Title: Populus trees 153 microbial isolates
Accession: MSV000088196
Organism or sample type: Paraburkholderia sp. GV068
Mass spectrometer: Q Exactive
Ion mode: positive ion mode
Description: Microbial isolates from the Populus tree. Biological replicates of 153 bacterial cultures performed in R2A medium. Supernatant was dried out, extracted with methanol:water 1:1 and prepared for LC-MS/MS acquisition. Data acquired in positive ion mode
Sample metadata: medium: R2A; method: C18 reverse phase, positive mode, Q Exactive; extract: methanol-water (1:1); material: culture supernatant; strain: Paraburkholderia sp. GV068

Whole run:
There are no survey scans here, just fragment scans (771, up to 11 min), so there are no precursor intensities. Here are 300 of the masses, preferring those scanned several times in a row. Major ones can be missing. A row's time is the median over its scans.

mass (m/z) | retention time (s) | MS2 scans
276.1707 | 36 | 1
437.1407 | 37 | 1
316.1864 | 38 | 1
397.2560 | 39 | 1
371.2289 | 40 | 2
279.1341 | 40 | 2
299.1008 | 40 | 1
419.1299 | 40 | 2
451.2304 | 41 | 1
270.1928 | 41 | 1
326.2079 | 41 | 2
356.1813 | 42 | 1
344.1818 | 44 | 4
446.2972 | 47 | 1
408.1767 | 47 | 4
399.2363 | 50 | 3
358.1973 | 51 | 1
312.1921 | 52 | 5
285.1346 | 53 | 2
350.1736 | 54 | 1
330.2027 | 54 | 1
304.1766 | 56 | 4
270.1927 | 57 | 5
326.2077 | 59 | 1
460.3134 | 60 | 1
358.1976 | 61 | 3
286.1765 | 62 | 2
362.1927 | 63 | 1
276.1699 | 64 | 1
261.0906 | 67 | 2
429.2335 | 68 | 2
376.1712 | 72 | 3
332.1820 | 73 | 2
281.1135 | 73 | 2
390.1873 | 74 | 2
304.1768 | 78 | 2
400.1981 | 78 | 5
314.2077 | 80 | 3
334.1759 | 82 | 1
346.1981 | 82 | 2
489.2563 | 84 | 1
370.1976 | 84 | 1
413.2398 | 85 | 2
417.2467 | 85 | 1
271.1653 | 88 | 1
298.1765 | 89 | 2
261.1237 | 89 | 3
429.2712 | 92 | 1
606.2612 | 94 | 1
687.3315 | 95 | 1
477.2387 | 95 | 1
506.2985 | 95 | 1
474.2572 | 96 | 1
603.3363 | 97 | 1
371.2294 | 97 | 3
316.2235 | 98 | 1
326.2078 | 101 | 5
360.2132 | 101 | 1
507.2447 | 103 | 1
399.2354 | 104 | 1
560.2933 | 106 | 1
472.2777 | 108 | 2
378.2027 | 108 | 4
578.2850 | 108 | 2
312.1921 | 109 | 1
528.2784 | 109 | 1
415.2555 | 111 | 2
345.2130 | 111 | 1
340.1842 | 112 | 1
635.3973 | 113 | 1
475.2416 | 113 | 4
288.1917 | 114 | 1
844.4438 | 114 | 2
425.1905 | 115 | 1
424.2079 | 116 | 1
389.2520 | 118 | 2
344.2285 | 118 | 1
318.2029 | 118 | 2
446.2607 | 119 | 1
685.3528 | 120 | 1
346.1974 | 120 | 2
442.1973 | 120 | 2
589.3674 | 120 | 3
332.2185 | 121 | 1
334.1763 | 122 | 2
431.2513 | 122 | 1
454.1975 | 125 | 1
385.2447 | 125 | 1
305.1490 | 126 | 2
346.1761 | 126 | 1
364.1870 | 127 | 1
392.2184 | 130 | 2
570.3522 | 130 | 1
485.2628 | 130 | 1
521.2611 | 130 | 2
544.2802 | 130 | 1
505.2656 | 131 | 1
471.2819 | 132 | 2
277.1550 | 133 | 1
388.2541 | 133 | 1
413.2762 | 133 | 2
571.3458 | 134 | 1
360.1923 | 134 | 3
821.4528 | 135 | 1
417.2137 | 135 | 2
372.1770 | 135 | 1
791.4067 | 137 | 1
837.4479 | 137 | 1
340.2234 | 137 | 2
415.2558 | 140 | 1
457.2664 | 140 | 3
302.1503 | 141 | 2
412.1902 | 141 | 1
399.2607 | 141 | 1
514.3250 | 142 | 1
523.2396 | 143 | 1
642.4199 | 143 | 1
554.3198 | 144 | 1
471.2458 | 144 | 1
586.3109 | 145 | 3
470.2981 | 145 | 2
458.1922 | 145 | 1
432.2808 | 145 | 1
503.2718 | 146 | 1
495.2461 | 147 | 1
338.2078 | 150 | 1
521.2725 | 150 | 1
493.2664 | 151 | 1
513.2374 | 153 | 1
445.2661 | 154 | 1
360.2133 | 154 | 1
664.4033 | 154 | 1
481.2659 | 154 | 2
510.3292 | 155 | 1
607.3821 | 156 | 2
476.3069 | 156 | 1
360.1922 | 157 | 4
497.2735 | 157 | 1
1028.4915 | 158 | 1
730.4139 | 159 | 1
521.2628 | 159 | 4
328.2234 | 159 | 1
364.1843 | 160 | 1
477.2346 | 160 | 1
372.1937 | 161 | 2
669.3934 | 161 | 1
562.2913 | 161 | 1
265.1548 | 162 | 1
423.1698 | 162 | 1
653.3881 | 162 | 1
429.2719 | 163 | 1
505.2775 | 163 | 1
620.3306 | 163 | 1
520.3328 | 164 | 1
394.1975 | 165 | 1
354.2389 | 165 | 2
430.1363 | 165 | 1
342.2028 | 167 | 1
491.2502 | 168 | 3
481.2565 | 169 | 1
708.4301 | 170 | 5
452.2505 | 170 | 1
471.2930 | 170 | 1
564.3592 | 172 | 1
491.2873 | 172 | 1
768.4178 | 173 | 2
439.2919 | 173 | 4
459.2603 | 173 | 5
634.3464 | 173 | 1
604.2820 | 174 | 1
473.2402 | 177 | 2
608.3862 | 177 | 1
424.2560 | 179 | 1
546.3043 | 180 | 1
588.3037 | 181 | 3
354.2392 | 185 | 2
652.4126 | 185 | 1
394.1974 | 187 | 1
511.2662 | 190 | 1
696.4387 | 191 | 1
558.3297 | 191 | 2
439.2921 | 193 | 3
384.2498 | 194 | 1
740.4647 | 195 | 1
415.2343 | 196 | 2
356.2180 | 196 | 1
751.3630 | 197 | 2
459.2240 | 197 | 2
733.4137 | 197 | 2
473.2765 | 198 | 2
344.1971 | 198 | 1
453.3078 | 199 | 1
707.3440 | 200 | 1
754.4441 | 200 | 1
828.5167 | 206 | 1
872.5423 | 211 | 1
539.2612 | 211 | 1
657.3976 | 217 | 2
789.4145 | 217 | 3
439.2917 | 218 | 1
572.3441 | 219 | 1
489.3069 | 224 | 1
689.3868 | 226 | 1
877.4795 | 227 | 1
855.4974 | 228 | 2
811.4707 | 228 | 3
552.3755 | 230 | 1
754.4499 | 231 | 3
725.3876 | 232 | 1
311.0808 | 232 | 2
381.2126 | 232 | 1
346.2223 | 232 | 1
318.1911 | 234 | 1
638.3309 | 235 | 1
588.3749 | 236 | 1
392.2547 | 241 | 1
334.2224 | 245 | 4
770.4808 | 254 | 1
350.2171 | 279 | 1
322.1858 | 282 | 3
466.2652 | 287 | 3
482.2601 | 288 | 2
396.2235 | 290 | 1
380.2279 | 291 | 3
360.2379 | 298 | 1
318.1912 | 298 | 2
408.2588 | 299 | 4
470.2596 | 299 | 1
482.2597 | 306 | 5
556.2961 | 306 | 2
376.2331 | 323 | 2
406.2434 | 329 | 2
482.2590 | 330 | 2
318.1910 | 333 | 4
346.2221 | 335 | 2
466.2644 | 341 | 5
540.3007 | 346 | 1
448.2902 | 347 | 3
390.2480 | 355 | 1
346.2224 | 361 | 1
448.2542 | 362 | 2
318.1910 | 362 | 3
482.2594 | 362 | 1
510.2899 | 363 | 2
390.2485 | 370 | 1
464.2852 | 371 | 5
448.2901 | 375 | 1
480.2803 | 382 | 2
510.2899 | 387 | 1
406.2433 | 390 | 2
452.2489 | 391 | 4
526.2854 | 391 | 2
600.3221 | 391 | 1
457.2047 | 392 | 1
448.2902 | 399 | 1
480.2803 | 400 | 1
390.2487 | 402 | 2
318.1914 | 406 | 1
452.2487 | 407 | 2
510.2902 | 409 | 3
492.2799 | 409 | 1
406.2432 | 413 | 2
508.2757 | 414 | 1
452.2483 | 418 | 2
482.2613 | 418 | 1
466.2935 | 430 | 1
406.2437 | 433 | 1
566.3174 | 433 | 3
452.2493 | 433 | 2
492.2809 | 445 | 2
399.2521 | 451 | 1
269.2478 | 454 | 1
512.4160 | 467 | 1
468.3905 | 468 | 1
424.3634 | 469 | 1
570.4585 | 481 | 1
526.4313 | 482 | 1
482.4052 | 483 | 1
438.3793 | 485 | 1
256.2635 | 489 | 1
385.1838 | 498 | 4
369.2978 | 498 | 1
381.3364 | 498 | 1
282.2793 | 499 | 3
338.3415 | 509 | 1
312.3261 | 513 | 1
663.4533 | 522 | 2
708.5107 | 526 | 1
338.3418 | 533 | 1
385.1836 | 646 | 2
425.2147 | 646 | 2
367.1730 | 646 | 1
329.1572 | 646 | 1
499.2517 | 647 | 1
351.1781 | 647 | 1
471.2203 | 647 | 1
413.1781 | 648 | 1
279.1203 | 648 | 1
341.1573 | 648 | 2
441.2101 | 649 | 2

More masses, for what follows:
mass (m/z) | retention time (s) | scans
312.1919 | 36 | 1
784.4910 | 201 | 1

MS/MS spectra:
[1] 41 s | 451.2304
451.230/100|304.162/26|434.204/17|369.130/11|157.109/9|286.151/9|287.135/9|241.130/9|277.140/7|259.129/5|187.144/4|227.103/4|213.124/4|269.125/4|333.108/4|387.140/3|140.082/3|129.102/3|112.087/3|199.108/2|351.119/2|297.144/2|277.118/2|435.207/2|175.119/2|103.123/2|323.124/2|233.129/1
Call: Tentatively Arg-Glu-Phe, NC(N)=NCCCC(N)C(=O)NC(CCC(=O)O)C(=O)NC(Cc1ccccc1)C(=O)O or a related isomer (C20H30N6O6, [M+H]+). Confidence 0.52.
Chance of each structure for C20H30N6O6 [M+H]+:
  Arg-Glu-Phe, NC(N)=NCCCC(N)C(=O)NC(CCC(=O)O)C(=O)NC(Cc1ccccc1)C(=O)O (0.29)
  none of these (0.71)
Assigned peaks:
  103.123 C5H15N2+
  112.087 C5H10N3+
  140.082 C6H10N3O+
  157.109 C6H13N4O+
  175.119 C6H15N4O2+
  187.144 C9H19N2O2+
  199.108 C9H15N2O3+
  213.124 C10H17N2O3+
  227.103 C10H15N2O4+
  233.129 C13H17N2O2+
  241.130 C10H17N4O3+
  259.129 C11H19N2O5+
  269.125 C11H17N4O4+
  277.118 C14H17N2O4+
  277.140 C11H21N2O6+
  286.151 C11H20N5O4+
  287.135 C11H19N4O5+
  297.144 C14H21N2O5+
  304.162 C11H22N5O5+
  323.124 C15H19N2O6+
  333.108 C16H17N2O6+
  434.204 C20H28N5O6+ (loss of NH3)
  451.230 C20H31N6O6+ (precursor)

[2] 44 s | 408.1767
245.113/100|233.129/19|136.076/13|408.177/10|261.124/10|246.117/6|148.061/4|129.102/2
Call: [M+H]+ of C19H25N3O7; probably Tyr-Pro-Glu, NC(Cc1ccc(O)cc1)C(=O)N1CCCC1C(=O)NC(CCC(=O)O)C(=O)O or a near isomer. Confidence 0.77. Class: Polypeptides.
Assigned peaks:
  136.076 C8H10NO+
  233.129 C13H17N2O2+
  245.113 C10H17N2O5+
  261.124 C14H17N2O3+
  408.177 C19H26N3O7+ (precursor)

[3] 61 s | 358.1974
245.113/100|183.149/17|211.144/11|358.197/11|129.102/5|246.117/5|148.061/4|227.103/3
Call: Tentatively Ile-Pro-Glu, CCC(C)C(N)C(=O)N1CCCC1C(=O)NC(CCC(=O)O)C(=O)O or a related isomer (C16H27N3O6, [M+H]+). Confidence 0.52.
Chance of each structure for C16H27N3O6 [M+H]+:
  Ile-Pro-Glu, CCC(C)C(N)C(=O)N1CCCC1C(=O)NC(CCC(=O)O)C(=O)O (0.16)
  Leu-Pro-Glu, CC(C)CC(N)C(=O)N1CCCC1C(=O)NC(CCC(=O)O)C(=O)O (0.10)
  none of these (0.74)
Assigned peaks:
  183.149 C10H19N2O+
  211.144 C11H19N2O2+
  245.113 C10H17N2O5+
  358.197 C16H28N3O6+ (precursor)

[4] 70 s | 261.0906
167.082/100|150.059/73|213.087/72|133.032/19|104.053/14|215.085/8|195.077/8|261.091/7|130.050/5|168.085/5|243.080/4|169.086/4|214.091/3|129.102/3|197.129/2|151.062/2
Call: Level 2: PyroGlu-Met | C10H16N2O4S | [M+H]+ | CSCCC(NC(=O)C1CCC(=O)N1)C(=O)O.
Assigned peaks:
  104.053 C4H10NS+
  130.050 C5H8NO3+
  133.032 C5H9O2S+
  150.059 C5H12NO2S+
  167.082 C8H11N2O2+ (loss of C2H6O2S)
  195.077 C9H11N2O3+
  213.087 C9H13N2O4+ (loss of CH4S)
  215.085 C9H15N2O2S+ (loss of CH2O2)
  243.080 C10H15N2O3S+ (loss of H2O)
  261.091 C10H17N2O4S+ (precursor)

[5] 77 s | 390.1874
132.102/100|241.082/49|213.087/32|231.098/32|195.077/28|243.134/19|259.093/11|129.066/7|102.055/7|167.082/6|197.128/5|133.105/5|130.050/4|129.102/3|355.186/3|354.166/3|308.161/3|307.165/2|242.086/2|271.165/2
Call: Tentatively Glu-Ile-Glu, CCC(C)C(NC(=O)C(N)CCC(=O)O)C(=O)NC(CCC(=O)O)C(=O)O or a related isomer (C16H27N3O8, [M+H]+). Confidence 0.51.
Assigned peaks:
  102.055 C4H8NO2+
  129.066 C5H9N2O2+
  130.050 C5H8NO3+
  132.102 C6H14NO2+
  167.082 C8H11N2O2+
  195.077 C9H11N2O3+
  197.128 C10H17N2O2+
  213.087 C9H13N2O4+
  231.098 C9H15N2O5+
  241.082 C10H13N2O5+
  243.134 C11H19N2O4+
  259.093 C10H15N2O6+

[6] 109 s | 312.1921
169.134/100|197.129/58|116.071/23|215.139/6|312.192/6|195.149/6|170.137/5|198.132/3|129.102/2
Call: Tentatively Pro-Val-Pro, CC(C)C(NC(=O)C1CCCN1)C(=O)N1CCCC1C(=O)O or a related isomer (C15H25N3O4, [M+H]+). Confidence 0.52.
Chance of each structure for C15H25N3O4 [M+H]+:
  Pro-Val-Pro, CC(C)C(NC(=O)C1CCCN1)C(=O)N1CCCC1C(=O)O (0.30)
  Val-pro-pro, CC(C)C(N)C(=O)N1CCCC1C(=O)N1CCCC1C(=O)O (0.11)
  none of these (0.59)
Assigned peaks:
  116.071 C5H10NO2+
  169.134 C9H17N2O+
  195.149 C11H19N2O+
  197.129 C10H17N2O2+
  215.139 C10H19N2O3+ (loss of C5H7NO)
  312.192 C15H26N3O4+ (precursor)

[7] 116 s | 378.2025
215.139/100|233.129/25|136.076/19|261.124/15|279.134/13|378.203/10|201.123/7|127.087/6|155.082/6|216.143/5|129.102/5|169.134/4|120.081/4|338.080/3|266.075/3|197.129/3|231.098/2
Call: [M+H]+ of C19H27N3O5; probably Tyr-Pro-Val, CC(C)C(NC(=O)C1CCCN1C(=O)C(N)Cc1ccc(O)cc1)C(=O)O or a near isomer. Confidence 0.72.
Assigned peaks:
  127.087 C6H11N2O+
  136.076 C8H10NO+
  155.082 C7H11N2O2+
  169.134 C9H17N2O+
  201.123 C9H17N2O3+
  215.139 C10H19N2O3+
  233.129 C13H17N2O2+
  261.124 C14H17N2O3+
  279.134 C14H19N2O4+ (loss of C5H9NO)
  378.203 C19H28N3O5+ (precursor)

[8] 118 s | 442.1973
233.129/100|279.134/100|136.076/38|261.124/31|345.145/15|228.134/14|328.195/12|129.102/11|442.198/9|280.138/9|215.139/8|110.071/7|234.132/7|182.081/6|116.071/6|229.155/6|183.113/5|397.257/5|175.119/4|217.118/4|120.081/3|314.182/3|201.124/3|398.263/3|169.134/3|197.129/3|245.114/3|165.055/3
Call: Tentatively Pro-Tyr-Tyr, O=C(O)C(Cc1ccc(O)cc1)NC(=O)C(Cc1ccc(O)cc1)NC(=O)C1CCCN1 or a related isomer (C23H27N3O6, [M+H]+). Confidence 0.52.
Chance of each structure for C23H27N3O6 [M+H]+:
  Pro-Tyr-Tyr, O=C(O)C(Cc1ccc(O)cc1)NC(=O)C(Cc1ccc(O)cc1)NC(=O)C1CCCN1 (0.38)
  none of these (0.62)
Assigned peaks:
  110.071 C5H8N3+
  116.071 C5H10NO2+
  136.076 C8H10NO+
  182.081 C9H12NO3+
  183.113 C9H15N2O2+
  215.139 C10H19N2O3+
  228.134 C10H18N3O3+
  229.155 C11H21N2O3+
  233.129 C13H17N2O2+
  261.124 C14H17N2O3+
  279.134 C14H19N2O4+
  345.145 C18H21N2O5+ (loss of C5H7NO)
  442.198 C23H28N3O6+ (precursor)

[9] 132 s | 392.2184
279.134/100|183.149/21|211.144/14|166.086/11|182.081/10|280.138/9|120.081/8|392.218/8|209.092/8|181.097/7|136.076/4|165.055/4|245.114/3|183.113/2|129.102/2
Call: Tentatively Ile-Pro-Tyr, CCC(C)C(N)C(=O)N1CCCC1C(=O)NC(Cc1ccc(O)cc1)C(=O)O or a related isomer (C20H29N3O5, [M+H]+). Confidence 0.52.
Chance of each structure for C20H29N3O5 [M+H]+:
  Ile-Pro-Tyr, CCC(C)C(N)C(=O)N1CCCC1C(=O)NC(Cc1ccc(O)cc1)C(=O)O (0.16)
  Leu-Pro-Tyr, CC(C)CC(N)C(=O)N1CCCC1C(=O)NC(Cc1ccc(O)cc1)C(=O)O (0.11)
  none of these (0.73)
Assigned peaks:
  120.081 C8H10N+
  136.076 C8H10NO+
  165.055 C9H9O3+
  166.086 C9H12NO2+
  181.097 C9H13N2O2+
  182.081 C9H12NO3+
  183.149 C10H19N2O+
  209.092 C10H13N2O3+
  211.144 C11H19N2O2+
  279.134 C14H19N2O4+
  392.218 C20H30N3O5+ (precursor)

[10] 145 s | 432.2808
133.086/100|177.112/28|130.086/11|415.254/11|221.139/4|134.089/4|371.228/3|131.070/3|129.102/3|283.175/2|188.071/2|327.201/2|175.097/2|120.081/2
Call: Nonaethylene glycol, OCCOCCOCCOCCOCCOCCOCCOCCOCCO; C18H38O10, [M+NH4]+. No standard was run. Confidence 0.91.
Chance of each structure for C18H38O10 [M+NH4]+:
  Nonaethylene glycol, OCCOCCOCCOCCOCCOCCOCCOCCOCCO (0.91)
  none of these (0.09)
Assigned peaks:
  133.086 C6H13O3+
  177.112 C8H17O4+
  221.139 C10H21O5+
  415.254 C18H39O10+ (loss of NH3)

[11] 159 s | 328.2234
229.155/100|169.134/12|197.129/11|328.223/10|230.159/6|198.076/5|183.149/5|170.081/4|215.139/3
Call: Tentatively Diprotin B, CC(C)CC(NC(=O)C1CCCN1C(=O)C(N)C(C)C)C(=O)O or a related isomer (C16H29N3O4, [M+H]+). Confidence 0.53.
Chance of each structure for C16H29N3O4 [M+H]+:
  Diprotin B, CC(C)CC(NC(=O)C1CCCN1C(=O)C(N)C(C)C)C(=O)O (0.39)
  CCC(C)C(NC(=O)C1CCCN1C(=O)C(N)C(C)C)C(=O)O (0.31)
  none of these (0.30)
Assigned peaks:
  169.134 C9H17N2O+
  170.081 C8H12NO3+
  183.149 C10H19N2O+
  197.129 C10H17N2O2+
  198.076 C9H12NO4+
  229.155 C11H21N2O3+ (loss of C5H9NO)
  328.223 C16H30N3O4+ (precursor)

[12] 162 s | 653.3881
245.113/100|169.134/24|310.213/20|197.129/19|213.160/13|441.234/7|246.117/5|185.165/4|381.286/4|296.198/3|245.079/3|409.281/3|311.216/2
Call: Tentatively CC(C)CC(NC(=O)C(N)C(C)C)C(=O)N1CCCC1C(=O)NC(C(=O)N1CCCC1C(=O)NC(CCC(=O)O)C(=O)O)C(C)C or a related isomer (C31H52N6O9, [M+H]+). Confidence 0.57.
Assigned peaks:
  169.134 C9H17N2O+
  185.165 C10H21N2O+
  197.129 C10H17N2O2+
  213.160 C11H21N2O2+
  245.113 C10H17N2O5+
  310.213 C16H28N3O3+
  441.234 C20H33N4O7+

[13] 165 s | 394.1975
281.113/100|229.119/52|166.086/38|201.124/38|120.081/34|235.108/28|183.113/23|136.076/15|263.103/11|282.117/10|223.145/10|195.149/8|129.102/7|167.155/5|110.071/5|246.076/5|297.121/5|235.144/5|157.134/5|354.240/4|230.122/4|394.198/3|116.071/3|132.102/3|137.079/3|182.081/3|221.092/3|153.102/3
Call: Tentatively Leu-Asp-Phe, CC(C)CC(N)C(=O)NC(CC(=O)O)C(=O)NC(Cc1ccccc1)C(=O)O or a related isomer (C19H27N3O6, [M+H]+). Confidence 0.51.
Assigned peaks:
  110.071 C5H8N3+
  120.081 C8H10N+
  136.076 C8H10NO+
  157.134 C8H17N2O+
  166.086 C9H12NO2+
  167.155 C10H19N2+
  183.113 C9H15N2O2+
  195.149 C11H19N2O+
  201.124 C9H17N2O3+
  223.145 C12H19N2O2+
  229.119 C10H17N2O4+
  235.108 C12H15N2O3+
  235.144 C13H19N2O2+
  246.076 C13H12NO4+
  263.103 C13H15N2O4+
  281.113 C13H17N2O5+
  394.198 C19H28N3O6+ (precursor)

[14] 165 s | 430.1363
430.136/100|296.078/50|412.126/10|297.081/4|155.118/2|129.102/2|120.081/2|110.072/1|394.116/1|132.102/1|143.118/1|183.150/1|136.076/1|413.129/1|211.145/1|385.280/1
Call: Tentatively O=c1[nH]c(=O)c2nc(-c3c[nH]c4ccccc34)c(=O)n(CC(O)C(O)C(O)CO)c2[nH]1 (C19H19N5O7, [M+H]+). Confidence 0.61.
Chance of each structure for C19H19N5O7 [M+H]+:
  O=c1[nH]c(=O)c2nc(-c3c[nH]c4ccccc34)c(=O)n(CC(O)C(O)C(O)CO)c2[nH]1 (0.61)
  none of these (0.39)
Assigned peaks:
  296.078 C14H10N5O3+
  412.126 C19H18N5O6+ (loss of H2O)
  430.136 C19H20N5O7+ (precursor)

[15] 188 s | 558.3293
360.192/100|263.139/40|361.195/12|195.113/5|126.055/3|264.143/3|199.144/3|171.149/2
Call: [M+H]+ of C29H43N5O6; probably CC(C)C(N)C(=O)NC(C(=O)N1CCCC1C(=O)N1CCCC1C(=O)NC(Cc1ccccc1)C(=O)O)C(C)C or a near isomer. Confidence 0.78.
Assigned peaks:
  195.113 C10H15N2O2+
  263.139 C14H19N2O3+
  360.192 C19H26N3O4+

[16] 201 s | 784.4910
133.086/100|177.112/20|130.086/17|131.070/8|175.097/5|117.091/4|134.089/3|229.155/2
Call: Tentatively HO-PEG17-OH, OCCOCCOCCOCCOCCOCCOCCOCCOCCOCCOCCOCCOCCOCCOCCOCCOCCO (C34H70O18, [M+NH4]+). Confidence 0.56.
Chance of each structure for C34H70O18 [M+NH4]+:
  HO-PEG17-OH, OCCOCCOCCOCCOCCOCCOCCOCCOCCOCCOCCOCCOCCOCCOCCOCCOCCO (0.56)
  none of these (0.44)
Assigned peaks:
  131.070 C6H11O3+
  133.086 C6H13O3+
  175.097 C8H15O4+
  177.112 C8H17O4+

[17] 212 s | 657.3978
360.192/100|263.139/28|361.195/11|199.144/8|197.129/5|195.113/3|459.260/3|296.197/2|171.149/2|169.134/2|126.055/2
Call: [M+H]+ of C34H52N6O7; probably CC(C)C(N)C(=O)NC(C(=O)NC(C(=O)N1CCCC1C(=O)N1CCCC1C(=O)NC(Cc1ccccc1)C(=O)O)C(C)C)C(C)C or a near isomer. Confidence 0.72.
Assigned peaks:
  197.129 C10H17N2O2+
  199.144 C10H19N2O2+
  263.139 C14H19N2O3+
  360.192 C19H26N3O4+

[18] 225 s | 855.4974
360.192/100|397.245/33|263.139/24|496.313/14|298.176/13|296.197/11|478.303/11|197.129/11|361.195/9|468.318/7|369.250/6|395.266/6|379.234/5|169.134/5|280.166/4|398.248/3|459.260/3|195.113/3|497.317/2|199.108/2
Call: Tentatively CC(C)C(NC(=O)C(NC(=O)C1CCCN1C(=O)C(N)C(C)O)C(C)C)C(=O)NC(C(=O)N1CCCC1C(=O)N1CCCC1C(=O)NC(Cc1ccccc1)C(=O)O)C(C)C or a related isomer (C43H66N8O10, [M+H]+). Confidence 0.63. Class: Polypeptides.
Assigned peaks:
  169.134 C9H17N2O+
  197.129 C10H17N2O2+
  263.139 C14H19N2O3+
  296.197 C15H26N3O3+
  298.176 C14H24N3O4+

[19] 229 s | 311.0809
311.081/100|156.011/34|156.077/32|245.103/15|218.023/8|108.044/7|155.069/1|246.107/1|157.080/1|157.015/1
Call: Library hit: Sulfadimethoxine; C12H14N4O4S; [M+H]+; COc1cc(NS(=O)(=O)c2ccc(N)cc2)nc(OC)n1.
Assigned peaks:
  108.044 C6H6NO+
  156.011 C6H6NO2S+
  156.077 C6H10N3O2+
  218.023 C6H8N3O4S+ (loss of C6H7N)
  245.103 C12H13N4O2+ (loss of H2O2S)
  311.081 C12H15N4O4S+ (precursor)

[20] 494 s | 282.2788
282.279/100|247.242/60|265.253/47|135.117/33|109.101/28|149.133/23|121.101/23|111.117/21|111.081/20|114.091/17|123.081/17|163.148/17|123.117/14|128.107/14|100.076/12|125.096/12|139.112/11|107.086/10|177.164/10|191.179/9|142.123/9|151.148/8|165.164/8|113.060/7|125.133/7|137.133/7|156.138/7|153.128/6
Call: A weak lead: FA 18:1 amide, C18H35NO, [M+H]+. Confidence 0.59.
Assigned peaks:
  100.076 C5H10NO+
  107.086 C8H11+
  109.101 C8H13+
  111.081 C7H11O+
  111.117 C8H15+
  114.091 C6H12NO+
  121.101 C9H13+
  123.081 C8H11O+
  123.117 C9H15+
  125.096 C8H13O+
  125.133 C9H17+
  128.107 C7H14NO+
  135.117 C10H15+
  137.133 C10H17+
  139.112 C9H15O+
  142.123 C8H16NO+
  149.133 C11H17+
  151.148 C11H19+
  153.128 C10H17O+
  156.138 C9H18NO+
  165.164 C12H21+
  247.242 C18H31+ (loss of H2O + NH3)
  265.253 C18H33O+ (loss of NH3)
  282.279 C18H36NO+ (precursor)

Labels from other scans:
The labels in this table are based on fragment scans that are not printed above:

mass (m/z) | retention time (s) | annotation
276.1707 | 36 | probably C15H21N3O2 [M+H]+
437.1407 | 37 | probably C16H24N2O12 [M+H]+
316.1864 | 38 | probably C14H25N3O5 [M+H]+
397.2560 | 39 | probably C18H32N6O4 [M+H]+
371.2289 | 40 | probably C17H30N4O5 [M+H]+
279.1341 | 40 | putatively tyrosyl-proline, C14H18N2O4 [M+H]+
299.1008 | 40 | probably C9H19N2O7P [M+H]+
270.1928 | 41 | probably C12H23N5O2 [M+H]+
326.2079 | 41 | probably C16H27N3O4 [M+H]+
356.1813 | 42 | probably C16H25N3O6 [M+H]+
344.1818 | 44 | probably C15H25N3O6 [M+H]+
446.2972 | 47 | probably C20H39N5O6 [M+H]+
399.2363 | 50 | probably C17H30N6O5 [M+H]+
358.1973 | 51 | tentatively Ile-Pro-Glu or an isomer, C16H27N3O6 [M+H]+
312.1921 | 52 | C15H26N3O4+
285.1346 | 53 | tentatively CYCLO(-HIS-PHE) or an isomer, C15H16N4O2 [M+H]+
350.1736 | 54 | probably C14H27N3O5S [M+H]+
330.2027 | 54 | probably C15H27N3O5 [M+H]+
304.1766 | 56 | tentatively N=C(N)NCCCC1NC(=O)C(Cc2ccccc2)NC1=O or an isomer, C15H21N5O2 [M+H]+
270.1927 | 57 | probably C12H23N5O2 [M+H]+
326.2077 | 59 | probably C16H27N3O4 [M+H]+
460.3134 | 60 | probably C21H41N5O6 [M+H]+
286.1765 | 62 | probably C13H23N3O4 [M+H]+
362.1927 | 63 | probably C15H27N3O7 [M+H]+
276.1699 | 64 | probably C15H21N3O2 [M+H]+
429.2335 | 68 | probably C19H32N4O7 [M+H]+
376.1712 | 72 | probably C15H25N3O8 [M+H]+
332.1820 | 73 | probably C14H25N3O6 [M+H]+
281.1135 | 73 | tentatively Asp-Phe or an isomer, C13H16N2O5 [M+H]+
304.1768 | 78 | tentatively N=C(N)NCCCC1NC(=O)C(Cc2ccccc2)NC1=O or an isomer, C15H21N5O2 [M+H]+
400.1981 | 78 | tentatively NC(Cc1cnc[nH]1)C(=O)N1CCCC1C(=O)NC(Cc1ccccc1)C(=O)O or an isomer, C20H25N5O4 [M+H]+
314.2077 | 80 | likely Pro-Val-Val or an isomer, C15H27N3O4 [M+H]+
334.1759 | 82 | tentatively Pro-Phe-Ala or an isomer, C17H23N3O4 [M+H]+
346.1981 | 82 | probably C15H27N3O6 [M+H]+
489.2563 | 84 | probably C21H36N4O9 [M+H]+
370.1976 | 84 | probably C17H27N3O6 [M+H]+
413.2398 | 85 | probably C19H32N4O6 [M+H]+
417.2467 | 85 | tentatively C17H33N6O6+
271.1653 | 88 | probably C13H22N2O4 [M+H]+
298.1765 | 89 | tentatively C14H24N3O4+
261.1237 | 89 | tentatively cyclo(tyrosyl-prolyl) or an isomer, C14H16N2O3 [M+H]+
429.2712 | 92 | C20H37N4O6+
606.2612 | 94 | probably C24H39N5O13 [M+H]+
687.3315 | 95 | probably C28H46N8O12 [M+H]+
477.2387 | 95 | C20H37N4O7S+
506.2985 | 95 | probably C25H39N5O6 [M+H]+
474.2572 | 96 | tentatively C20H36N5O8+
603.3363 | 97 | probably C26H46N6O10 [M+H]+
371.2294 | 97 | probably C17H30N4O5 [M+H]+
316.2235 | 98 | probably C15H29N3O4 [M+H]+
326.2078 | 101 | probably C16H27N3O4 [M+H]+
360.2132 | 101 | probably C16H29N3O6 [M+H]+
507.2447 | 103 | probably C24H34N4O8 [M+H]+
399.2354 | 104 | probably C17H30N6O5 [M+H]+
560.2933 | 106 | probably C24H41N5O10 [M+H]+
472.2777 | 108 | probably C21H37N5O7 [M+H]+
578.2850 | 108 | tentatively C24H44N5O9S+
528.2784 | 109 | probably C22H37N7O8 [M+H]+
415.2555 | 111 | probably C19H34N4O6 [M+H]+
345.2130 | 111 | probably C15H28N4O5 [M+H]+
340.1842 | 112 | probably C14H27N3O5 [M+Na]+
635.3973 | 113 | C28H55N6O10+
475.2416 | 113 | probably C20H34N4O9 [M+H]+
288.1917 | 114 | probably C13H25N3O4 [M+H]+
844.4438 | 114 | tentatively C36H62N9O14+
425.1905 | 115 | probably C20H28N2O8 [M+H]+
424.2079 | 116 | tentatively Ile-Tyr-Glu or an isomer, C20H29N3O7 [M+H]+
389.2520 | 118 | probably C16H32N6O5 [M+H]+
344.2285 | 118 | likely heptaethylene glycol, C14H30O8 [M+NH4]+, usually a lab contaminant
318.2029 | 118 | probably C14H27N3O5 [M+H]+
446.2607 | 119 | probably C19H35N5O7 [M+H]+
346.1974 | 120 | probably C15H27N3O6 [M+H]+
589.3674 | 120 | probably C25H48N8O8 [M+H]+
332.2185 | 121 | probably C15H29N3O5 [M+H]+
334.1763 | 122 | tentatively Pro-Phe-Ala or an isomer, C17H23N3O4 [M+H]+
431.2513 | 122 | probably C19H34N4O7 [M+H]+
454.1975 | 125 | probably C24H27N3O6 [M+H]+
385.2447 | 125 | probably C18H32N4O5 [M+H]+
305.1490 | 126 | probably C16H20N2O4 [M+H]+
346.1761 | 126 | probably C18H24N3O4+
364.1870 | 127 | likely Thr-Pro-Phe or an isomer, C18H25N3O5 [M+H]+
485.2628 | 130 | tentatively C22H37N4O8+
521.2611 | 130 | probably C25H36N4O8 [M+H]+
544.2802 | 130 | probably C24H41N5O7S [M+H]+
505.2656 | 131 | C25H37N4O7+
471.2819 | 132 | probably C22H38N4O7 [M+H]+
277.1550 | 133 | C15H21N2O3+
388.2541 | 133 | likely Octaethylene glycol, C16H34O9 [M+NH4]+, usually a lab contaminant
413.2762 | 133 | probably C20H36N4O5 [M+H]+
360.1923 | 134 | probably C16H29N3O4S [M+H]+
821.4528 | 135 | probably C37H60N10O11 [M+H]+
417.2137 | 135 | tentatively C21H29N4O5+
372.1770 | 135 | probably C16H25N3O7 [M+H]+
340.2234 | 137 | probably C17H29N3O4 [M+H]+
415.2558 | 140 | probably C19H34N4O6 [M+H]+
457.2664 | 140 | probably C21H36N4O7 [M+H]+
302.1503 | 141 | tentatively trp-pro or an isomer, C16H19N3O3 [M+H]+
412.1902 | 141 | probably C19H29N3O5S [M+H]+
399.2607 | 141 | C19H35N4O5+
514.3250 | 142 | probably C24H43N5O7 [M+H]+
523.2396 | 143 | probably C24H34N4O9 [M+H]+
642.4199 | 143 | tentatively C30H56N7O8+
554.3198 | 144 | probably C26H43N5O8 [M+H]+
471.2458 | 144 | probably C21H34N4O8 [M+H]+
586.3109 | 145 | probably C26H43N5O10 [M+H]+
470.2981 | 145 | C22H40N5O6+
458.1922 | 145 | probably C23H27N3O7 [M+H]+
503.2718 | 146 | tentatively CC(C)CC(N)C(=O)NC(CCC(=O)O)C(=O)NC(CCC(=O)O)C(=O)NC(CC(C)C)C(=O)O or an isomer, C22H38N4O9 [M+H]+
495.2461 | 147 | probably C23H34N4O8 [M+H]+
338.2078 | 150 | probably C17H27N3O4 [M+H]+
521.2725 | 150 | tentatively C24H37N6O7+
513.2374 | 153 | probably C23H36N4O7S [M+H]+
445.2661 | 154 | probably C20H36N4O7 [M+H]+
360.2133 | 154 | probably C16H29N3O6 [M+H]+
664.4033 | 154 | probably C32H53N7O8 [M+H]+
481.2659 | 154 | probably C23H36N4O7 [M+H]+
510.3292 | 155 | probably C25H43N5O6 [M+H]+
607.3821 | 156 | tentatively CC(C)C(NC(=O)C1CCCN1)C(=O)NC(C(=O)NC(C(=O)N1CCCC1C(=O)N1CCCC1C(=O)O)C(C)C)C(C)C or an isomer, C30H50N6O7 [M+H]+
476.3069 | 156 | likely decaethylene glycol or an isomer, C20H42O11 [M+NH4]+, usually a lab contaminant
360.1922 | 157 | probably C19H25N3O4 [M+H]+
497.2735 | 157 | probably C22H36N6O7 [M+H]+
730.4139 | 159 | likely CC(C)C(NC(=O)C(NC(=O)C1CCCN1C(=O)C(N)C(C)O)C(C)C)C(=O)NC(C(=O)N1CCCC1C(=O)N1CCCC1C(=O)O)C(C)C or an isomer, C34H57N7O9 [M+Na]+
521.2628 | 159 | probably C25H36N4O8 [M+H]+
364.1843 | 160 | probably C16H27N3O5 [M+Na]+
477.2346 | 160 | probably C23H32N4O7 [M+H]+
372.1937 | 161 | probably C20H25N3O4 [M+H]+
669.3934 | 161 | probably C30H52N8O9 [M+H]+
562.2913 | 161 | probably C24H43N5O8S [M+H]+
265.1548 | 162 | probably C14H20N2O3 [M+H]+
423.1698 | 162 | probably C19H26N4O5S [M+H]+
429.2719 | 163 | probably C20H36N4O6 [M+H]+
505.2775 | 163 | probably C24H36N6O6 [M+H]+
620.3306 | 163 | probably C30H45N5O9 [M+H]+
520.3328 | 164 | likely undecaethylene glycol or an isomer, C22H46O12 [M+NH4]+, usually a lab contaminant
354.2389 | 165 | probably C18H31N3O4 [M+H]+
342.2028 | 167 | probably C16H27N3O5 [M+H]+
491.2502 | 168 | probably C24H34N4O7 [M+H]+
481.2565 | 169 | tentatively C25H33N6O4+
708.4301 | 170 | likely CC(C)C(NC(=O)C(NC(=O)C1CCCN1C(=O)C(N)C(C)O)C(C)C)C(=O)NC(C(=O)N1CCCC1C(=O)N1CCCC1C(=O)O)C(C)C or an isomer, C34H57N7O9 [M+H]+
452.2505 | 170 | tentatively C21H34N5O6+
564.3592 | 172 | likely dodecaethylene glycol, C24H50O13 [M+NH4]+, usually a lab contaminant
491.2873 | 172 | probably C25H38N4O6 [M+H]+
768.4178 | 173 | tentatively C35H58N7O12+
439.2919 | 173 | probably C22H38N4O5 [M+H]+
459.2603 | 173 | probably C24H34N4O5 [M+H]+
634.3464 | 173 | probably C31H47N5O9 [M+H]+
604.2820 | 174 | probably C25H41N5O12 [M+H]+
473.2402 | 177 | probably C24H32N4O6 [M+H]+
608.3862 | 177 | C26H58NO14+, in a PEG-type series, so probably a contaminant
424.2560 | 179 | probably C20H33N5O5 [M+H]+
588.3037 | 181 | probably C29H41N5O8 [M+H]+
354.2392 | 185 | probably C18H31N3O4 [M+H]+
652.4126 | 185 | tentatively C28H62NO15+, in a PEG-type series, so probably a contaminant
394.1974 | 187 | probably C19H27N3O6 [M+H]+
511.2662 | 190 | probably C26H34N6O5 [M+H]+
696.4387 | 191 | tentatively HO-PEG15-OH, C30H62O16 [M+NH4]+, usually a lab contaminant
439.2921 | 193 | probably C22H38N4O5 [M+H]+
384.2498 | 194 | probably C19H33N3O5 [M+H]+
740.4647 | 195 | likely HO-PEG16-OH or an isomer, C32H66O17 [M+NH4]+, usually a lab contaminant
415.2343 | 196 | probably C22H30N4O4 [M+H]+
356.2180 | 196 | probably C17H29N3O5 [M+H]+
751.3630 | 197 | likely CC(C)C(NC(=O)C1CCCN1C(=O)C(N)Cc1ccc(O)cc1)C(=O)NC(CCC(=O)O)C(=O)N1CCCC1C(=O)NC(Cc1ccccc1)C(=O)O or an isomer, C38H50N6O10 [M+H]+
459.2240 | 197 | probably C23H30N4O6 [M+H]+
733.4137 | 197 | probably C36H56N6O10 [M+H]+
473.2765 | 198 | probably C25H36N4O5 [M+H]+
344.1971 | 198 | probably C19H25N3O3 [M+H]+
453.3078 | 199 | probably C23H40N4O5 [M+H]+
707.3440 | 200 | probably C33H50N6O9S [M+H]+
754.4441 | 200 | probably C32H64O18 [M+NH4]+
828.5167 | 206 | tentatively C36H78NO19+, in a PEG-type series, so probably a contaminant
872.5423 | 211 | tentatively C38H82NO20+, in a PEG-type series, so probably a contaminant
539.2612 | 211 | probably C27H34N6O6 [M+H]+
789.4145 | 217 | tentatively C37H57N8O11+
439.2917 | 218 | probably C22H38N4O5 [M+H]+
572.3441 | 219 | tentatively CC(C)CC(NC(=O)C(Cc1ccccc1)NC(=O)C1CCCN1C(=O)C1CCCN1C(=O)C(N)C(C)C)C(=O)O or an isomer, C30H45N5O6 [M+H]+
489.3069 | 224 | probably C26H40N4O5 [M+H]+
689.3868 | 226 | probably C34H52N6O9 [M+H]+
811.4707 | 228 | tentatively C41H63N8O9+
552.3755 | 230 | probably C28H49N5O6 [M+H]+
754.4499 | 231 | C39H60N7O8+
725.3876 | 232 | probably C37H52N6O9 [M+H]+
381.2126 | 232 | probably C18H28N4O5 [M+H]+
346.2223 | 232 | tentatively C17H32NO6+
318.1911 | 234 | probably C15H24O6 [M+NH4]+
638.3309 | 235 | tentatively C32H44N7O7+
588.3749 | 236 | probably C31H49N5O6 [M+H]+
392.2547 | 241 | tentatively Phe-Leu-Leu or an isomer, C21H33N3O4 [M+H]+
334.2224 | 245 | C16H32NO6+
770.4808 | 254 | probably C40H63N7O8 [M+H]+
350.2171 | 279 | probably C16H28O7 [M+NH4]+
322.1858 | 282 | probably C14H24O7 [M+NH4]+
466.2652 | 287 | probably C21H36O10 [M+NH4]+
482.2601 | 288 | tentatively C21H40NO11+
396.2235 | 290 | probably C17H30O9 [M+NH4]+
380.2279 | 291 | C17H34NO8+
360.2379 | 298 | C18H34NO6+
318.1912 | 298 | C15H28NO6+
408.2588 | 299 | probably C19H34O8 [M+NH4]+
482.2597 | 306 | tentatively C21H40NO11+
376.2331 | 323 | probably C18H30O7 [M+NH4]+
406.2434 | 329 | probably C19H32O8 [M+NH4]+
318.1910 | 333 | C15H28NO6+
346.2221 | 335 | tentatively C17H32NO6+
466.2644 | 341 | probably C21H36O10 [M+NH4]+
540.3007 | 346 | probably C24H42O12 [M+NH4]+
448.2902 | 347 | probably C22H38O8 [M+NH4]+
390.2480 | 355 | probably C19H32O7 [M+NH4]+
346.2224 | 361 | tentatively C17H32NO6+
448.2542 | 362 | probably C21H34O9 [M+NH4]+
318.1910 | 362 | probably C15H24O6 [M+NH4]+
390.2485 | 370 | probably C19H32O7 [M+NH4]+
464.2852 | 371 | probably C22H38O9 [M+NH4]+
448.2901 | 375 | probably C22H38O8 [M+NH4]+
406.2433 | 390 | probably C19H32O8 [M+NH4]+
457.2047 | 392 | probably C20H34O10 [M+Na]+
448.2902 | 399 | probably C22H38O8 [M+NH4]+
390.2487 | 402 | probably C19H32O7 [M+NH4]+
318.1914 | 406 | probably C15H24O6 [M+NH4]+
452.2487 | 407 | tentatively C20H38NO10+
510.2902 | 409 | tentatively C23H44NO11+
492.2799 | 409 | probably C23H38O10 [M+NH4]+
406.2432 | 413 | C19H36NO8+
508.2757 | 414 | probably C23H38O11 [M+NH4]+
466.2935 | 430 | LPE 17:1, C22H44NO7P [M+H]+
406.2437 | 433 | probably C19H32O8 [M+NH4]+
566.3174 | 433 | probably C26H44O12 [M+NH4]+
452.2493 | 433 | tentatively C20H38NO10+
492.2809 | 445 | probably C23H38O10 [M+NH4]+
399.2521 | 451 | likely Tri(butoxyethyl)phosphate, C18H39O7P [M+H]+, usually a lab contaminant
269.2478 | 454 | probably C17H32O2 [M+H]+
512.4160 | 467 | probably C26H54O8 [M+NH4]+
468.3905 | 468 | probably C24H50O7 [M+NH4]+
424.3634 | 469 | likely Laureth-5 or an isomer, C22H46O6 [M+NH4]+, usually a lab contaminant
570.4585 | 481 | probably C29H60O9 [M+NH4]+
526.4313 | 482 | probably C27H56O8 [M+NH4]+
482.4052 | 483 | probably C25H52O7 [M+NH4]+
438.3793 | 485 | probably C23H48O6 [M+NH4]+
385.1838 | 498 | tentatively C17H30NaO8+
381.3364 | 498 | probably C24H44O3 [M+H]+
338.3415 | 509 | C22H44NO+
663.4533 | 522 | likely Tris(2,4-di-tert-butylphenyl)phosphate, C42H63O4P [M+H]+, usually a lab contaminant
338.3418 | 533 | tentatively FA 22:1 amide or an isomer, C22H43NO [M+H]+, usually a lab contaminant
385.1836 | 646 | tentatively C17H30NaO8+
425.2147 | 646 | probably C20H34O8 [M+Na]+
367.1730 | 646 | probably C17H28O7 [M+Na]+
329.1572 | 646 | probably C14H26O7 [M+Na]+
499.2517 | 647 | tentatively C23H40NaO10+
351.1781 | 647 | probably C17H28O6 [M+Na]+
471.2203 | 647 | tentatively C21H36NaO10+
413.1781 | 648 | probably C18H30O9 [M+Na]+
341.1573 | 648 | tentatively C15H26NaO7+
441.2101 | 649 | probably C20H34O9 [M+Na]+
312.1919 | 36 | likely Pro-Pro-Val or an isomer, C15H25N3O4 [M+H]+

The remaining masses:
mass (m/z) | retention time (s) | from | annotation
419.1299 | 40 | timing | probably [M+H-H2O]+ of the molecule that gives 437.1407 (C16H24N2O12)
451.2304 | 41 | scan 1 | tentatively Arg-Glu-Phe or an isomer, C20H30N6O6 [M+H]+
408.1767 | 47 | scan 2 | likely Tyr-Pro-Glu or an isomer, C19H25N3O7 [M+H]+
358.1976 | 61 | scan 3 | tentatively Ile-Pro-Glu or an isomer, C16H27N3O6 [M+H]+
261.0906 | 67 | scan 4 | putatively PyroGlu-Met, C10H16N2O4S [M+H]+
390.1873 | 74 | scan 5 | tentatively Glu-Ile-Glu or an isomer, C16H27N3O8 [M+H]+
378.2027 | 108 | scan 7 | likely Tyr-Pro-Val or an isomer, C19H27N3O5 [M+H]+
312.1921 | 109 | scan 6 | tentatively Pro-Val-Pro or an isomer, C15H25N3O4 [M+H]+
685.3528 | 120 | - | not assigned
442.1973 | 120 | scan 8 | tentatively Pro-Tyr-Tyr or an isomer, C23H27N3O6 [M+H]+
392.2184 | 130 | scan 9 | tentatively Ile-Pro-Tyr or an isomer, C20H29N3O5 [M+H]+
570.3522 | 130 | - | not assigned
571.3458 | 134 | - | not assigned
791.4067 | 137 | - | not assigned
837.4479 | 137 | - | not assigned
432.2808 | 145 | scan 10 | Nonaethylene glycol, C18H38O10 [M+NH4]+, usually a lab contaminant
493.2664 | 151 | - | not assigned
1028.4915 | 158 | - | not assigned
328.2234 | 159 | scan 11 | tentatively Diprotin B or an isomer, C16H29N3O4 [M+H]+
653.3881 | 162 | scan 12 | tentatively CC(C)CC(NC(=O)C(N)C(C)C)C(=O)N1CCCC1C(=O)NC(C(=O)N1CCCC1C(=O)NC(CCC(=O)O)C(=O)O)C(C)C or an isomer, C31H52N6O9 [M+H]+
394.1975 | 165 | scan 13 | tentatively Leu-Asp-Phe or an isomer, C19H27N3O6 [M+H]+
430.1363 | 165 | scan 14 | tentatively O=c1[nH]c(=O)c2nc(-c3c[nH]c4ccccc34)c(=O)n(CC(O)C(O)C(O)CO)c2[nH]1, C19H19N5O7 [M+H]+
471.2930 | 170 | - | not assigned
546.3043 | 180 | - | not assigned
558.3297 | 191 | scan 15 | likely CC(C)C(N)C(=O)NC(C(=O)N1CCCC1C(=O)N1CCCC1C(=O)NC(Cc1ccccc1)C(=O)O)C(C)C or an isomer, C29H43N5O6 [M+H]+
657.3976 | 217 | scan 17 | likely CC(C)C(N)C(=O)NC(C(=O)NC(C(=O)N1CCCC1C(=O)N1CCCC1C(=O)NC(Cc1ccccc1)C(=O)O)C(C)C)C(C)C or an isomer, C34H52N6O7 [M+H]+
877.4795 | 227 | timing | probably [M+Na]+ of the molecule that gives 855.4974 (C43H66N8O10)
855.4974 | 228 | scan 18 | tentatively CC(C)C(NC(=O)C(NC(=O)C1CCCN1C(=O)C(N)C(C)O)C(C)C)C(=O)NC(C(=O)N1CCCC1C(=O)N1CCCC1C(=O)NC(Cc1ccccc1)C(=O)O)C(C)C or an isomer, C43H66N8O10 [M+H]+
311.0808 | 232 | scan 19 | putatively Sulfadimethoxine, C12H14N4O4S [M+H]+, often an added standard
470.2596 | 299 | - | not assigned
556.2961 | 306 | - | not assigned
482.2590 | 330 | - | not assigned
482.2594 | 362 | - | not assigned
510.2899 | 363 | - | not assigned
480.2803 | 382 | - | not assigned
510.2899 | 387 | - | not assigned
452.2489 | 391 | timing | probably [M+NH4]+ of the molecule that gives 457.2047 (C20H34O10)
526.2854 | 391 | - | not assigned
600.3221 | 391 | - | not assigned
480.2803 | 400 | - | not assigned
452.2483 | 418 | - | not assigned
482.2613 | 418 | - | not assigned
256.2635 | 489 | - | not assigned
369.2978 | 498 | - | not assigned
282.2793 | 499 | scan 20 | tentatively FA 18:1 amide, C18H35NO [M+H]+, usually a lab contaminant
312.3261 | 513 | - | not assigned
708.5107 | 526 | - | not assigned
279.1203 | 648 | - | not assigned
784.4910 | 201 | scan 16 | tentatively HO-PEG17-OH, C34H70O18 [M+NH4]+, usually a lab contaminant

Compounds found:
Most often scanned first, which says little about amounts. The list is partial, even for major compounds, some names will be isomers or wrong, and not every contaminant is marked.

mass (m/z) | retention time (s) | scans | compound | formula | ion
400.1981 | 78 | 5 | tentatively NC(Cc1cnc[nH]1)C(=O)N1CCCC1C(=O)NC(Cc1ccccc1)C(=O)O or an isomer | C20H25N5O4 | [M+H]+
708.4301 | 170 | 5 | likely CC(C)C(NC(=O)C(NC(=O)C1CCCN1C(=O)C(N)C(C)O)C(C)C)C(=O)NC(C(=O)N1CCCC1C(=O)N1CCCC1C(=O)O)C(C)C or an isomer | C34H57N7O9 | [M+H]+
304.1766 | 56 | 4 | tentatively N=C(N)NCCCC1NC(=O)C(Cc2ccccc2)NC1=O or an isomer | C15H21N5O2 | [M+H]+
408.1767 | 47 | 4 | likely Tyr-Pro-Glu or an isomer | C19H25N3O7 | [M+H]+
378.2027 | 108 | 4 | likely Tyr-Pro-Val or an isomer | C19H27N3O5 | [M+H]+
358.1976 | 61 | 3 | tentatively Ile-Pro-Glu or an isomer | C16H27N3O6 | [M+H]+
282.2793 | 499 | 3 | tentatively FA 18:1 amide, usually a lab contaminant | C18H35NO | [M+H]+
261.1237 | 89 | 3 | tentatively cyclo(tyrosyl-prolyl) or an isomer | C14H16N2O3 | [M+H]+
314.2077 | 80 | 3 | likely Pro-Val-Val or an isomer | C15H27N3O4 | [M+H]+
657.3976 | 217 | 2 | likely CC(C)C(N)C(=O)NC(C(=O)NC(C(=O)N1CCCC1C(=O)N1CCCC1C(=O)NC(Cc1ccccc1)C(=O)O)C(C)C)C(C)C or an isomer | C34H52N6O7 | [M+H]+
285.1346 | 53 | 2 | tentatively CYCLO(-HIS-PHE) or an isomer | C15H16N4O2 | [M+H]+
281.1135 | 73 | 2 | tentatively Asp-Phe or an isomer | C13H16N2O5 | [M+H]+
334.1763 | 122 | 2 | tentatively Pro-Phe-Ala or an isomer | C17H23N3O4 | [M+H]+
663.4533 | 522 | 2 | likely Tris(2,4-di-tert-butylphenyl)phosphate, usually a lab contaminant | C42H63O4P | [M+H]+
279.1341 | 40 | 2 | putatively tyrosyl-proline | C14H18N2O4 | [M+H]+
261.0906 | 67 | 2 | putatively PyroGlu-Met | C10H16N2O4S | [M+H]+
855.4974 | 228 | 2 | tentatively CC(C)C(NC(=O)C(NC(=O)C1CCCN1C(=O)C(N)C(C)O)C(C)C)C(=O)NC(C(=O)N1CCCC1C(=O)N1CCCC1C(=O)NC(Cc1ccccc1)C(=O)O)C(C)C or an isomer | C43H66N8O10 | [M+H]+
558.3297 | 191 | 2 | likely CC(C)C(N)C(=O)NC(C(=O)N1CCCC1C(=O)N1CCCC1C(=O)NC(Cc1ccccc1)C(=O)O)C(C)C or an isomer | C29H43N5O6 | [M+H]+
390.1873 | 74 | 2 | tentatively Glu-Ile-Glu or an isomer | C16H27N3O8 | [M+H]+
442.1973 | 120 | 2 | tentatively Pro-Tyr-Tyr or an isomer | C23H27N3O6 | [M+H]+
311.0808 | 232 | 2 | putatively Sulfadimethoxine, often an added standard | C12H14N4O4S | [M+H]+
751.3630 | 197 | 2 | likely CC(C)C(NC(=O)C1CCCN1C(=O)C(N)Cc1ccc(O)cc1)C(=O)NC(CCC(=O)O)C(=O)N1CCCC1C(=O)NC(Cc1ccccc1)C(=O)O or an isomer | C38H50N6O10 | [M+H]+
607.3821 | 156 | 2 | tentatively CC(C)C(NC(=O)C1CCCN1)C(=O)NC(C(=O)NC(C(=O)N1CCCC1C(=O)N1CCCC1C(=O)O)C(C)C)C(C)C or an isomer | C30H50N6O7 | [M+H]+
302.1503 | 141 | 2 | tentatively trp-pro or an isomer | C16H19N3O3 | [M+H]+
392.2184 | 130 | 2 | tentatively Ile-Pro-Tyr or an isomer | C20H29N3O5 | [M+H]+
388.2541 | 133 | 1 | likely Octaethylene glycol, usually a lab contaminant | C16H34O9 | [M+NH4]+
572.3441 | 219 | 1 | tentatively CC(C)CC(NC(=O)C(Cc1ccccc1)NC(=O)C1CCCN1C(=O)C1CCCN1C(=O)C(N)C(C)C)C(=O)O or an isomer | C30H45N5O6 | [M+H]+
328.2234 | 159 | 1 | tentatively Diprotin B or an isomer | C16H29N3O4 | [M+H]+
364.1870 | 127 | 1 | likely Thr-Pro-Phe or an isomer | C18H25N3O5 | [M+H]+
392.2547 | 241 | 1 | tentatively Phe-Leu-Leu or an isomer | C21H33N3O4 | [M+H]+
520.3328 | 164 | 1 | likely undecaethylene glycol or an isomer, usually a lab contaminant | C22H46O12 | [M+NH4]+
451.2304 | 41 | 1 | tentatively Arg-Glu-Phe or an isomer | C20H30N6O6 | [M+H]+
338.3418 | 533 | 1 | tentatively FA 22:1 amide or an isomer, usually a lab contaminant | C22H43NO | [M+H]+
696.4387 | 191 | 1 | tentatively HO-PEG15-OH, usually a lab contaminant | C30H62O16 | [M+NH4]+
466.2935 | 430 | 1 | LPE 17:1 | C22H44NO7P | [M+H]+
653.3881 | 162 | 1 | tentatively CC(C)CC(NC(=O)C(N)C(C)C)C(=O)N1CCCC1C(=O)NC(C(=O)N1CCCC1C(=O)NC(CCC(=O)O)C(=O)O)C(C)C or an isomer | C31H52N6O9 | [M+H]+
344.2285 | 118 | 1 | likely heptaethylene glycol, usually a lab contaminant | C14H30O8 | [M+NH4]+
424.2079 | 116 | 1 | tentatively Ile-Tyr-Glu or an isomer | C20H29N3O7 | [M+H]+
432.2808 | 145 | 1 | Nonaethylene glycol, usually a lab contaminant | C18H38O10 | [M+NH4]+
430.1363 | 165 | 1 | tentatively O=c1[nH]c(=O)c2nc(-c3c[nH]c4ccccc34)c(=O)n(CC(O)C(O)C(O)CO)c2[nH]1 | C19H19N5O7 | [M+H]+
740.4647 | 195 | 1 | likely HO-PEG16-OH or an isomer, usually a lab contaminant | C32H66O17 | [M+NH4]+
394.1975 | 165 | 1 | tentatively Leu-Asp-Phe or an isomer | C19H27N3O6 | [M+H]+
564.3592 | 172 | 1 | likely dodecaethylene glycol, usually a lab contaminant | C24H50O13 | [M+NH4]+
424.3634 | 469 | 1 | likely Laureth-5 or an isomer, usually a lab contaminant | C22H46O6 | [M+NH4]+
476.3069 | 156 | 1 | likely decaethylene glycol or an isomer, usually a lab contaminant | C20H42O11 | [M+NH4]+
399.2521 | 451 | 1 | likely Tri(butoxyethyl)phosphate, usually a lab contaminant | C18H39O7P | [M+H]+
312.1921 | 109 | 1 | tentatively Pro-Val-Pro or an isomer | C15H25N3O4 | [M+H]+
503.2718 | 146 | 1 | tentatively CC(C)CC(N)C(=O)NC(CCC(=O)O)C(=O)NC(CCC(=O)O)C(=O)NC(CC(C)C)C(=O)O or an isomer | C22H38N4O9 | [M+H]+
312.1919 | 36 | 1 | likely Pro-Pro-Val or an isomer | C15H25N3O4 | [M+H]+
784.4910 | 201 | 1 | tentatively HO-PEG17-OH, usually a lab contaminant | C34H70O18 | [M+NH4]+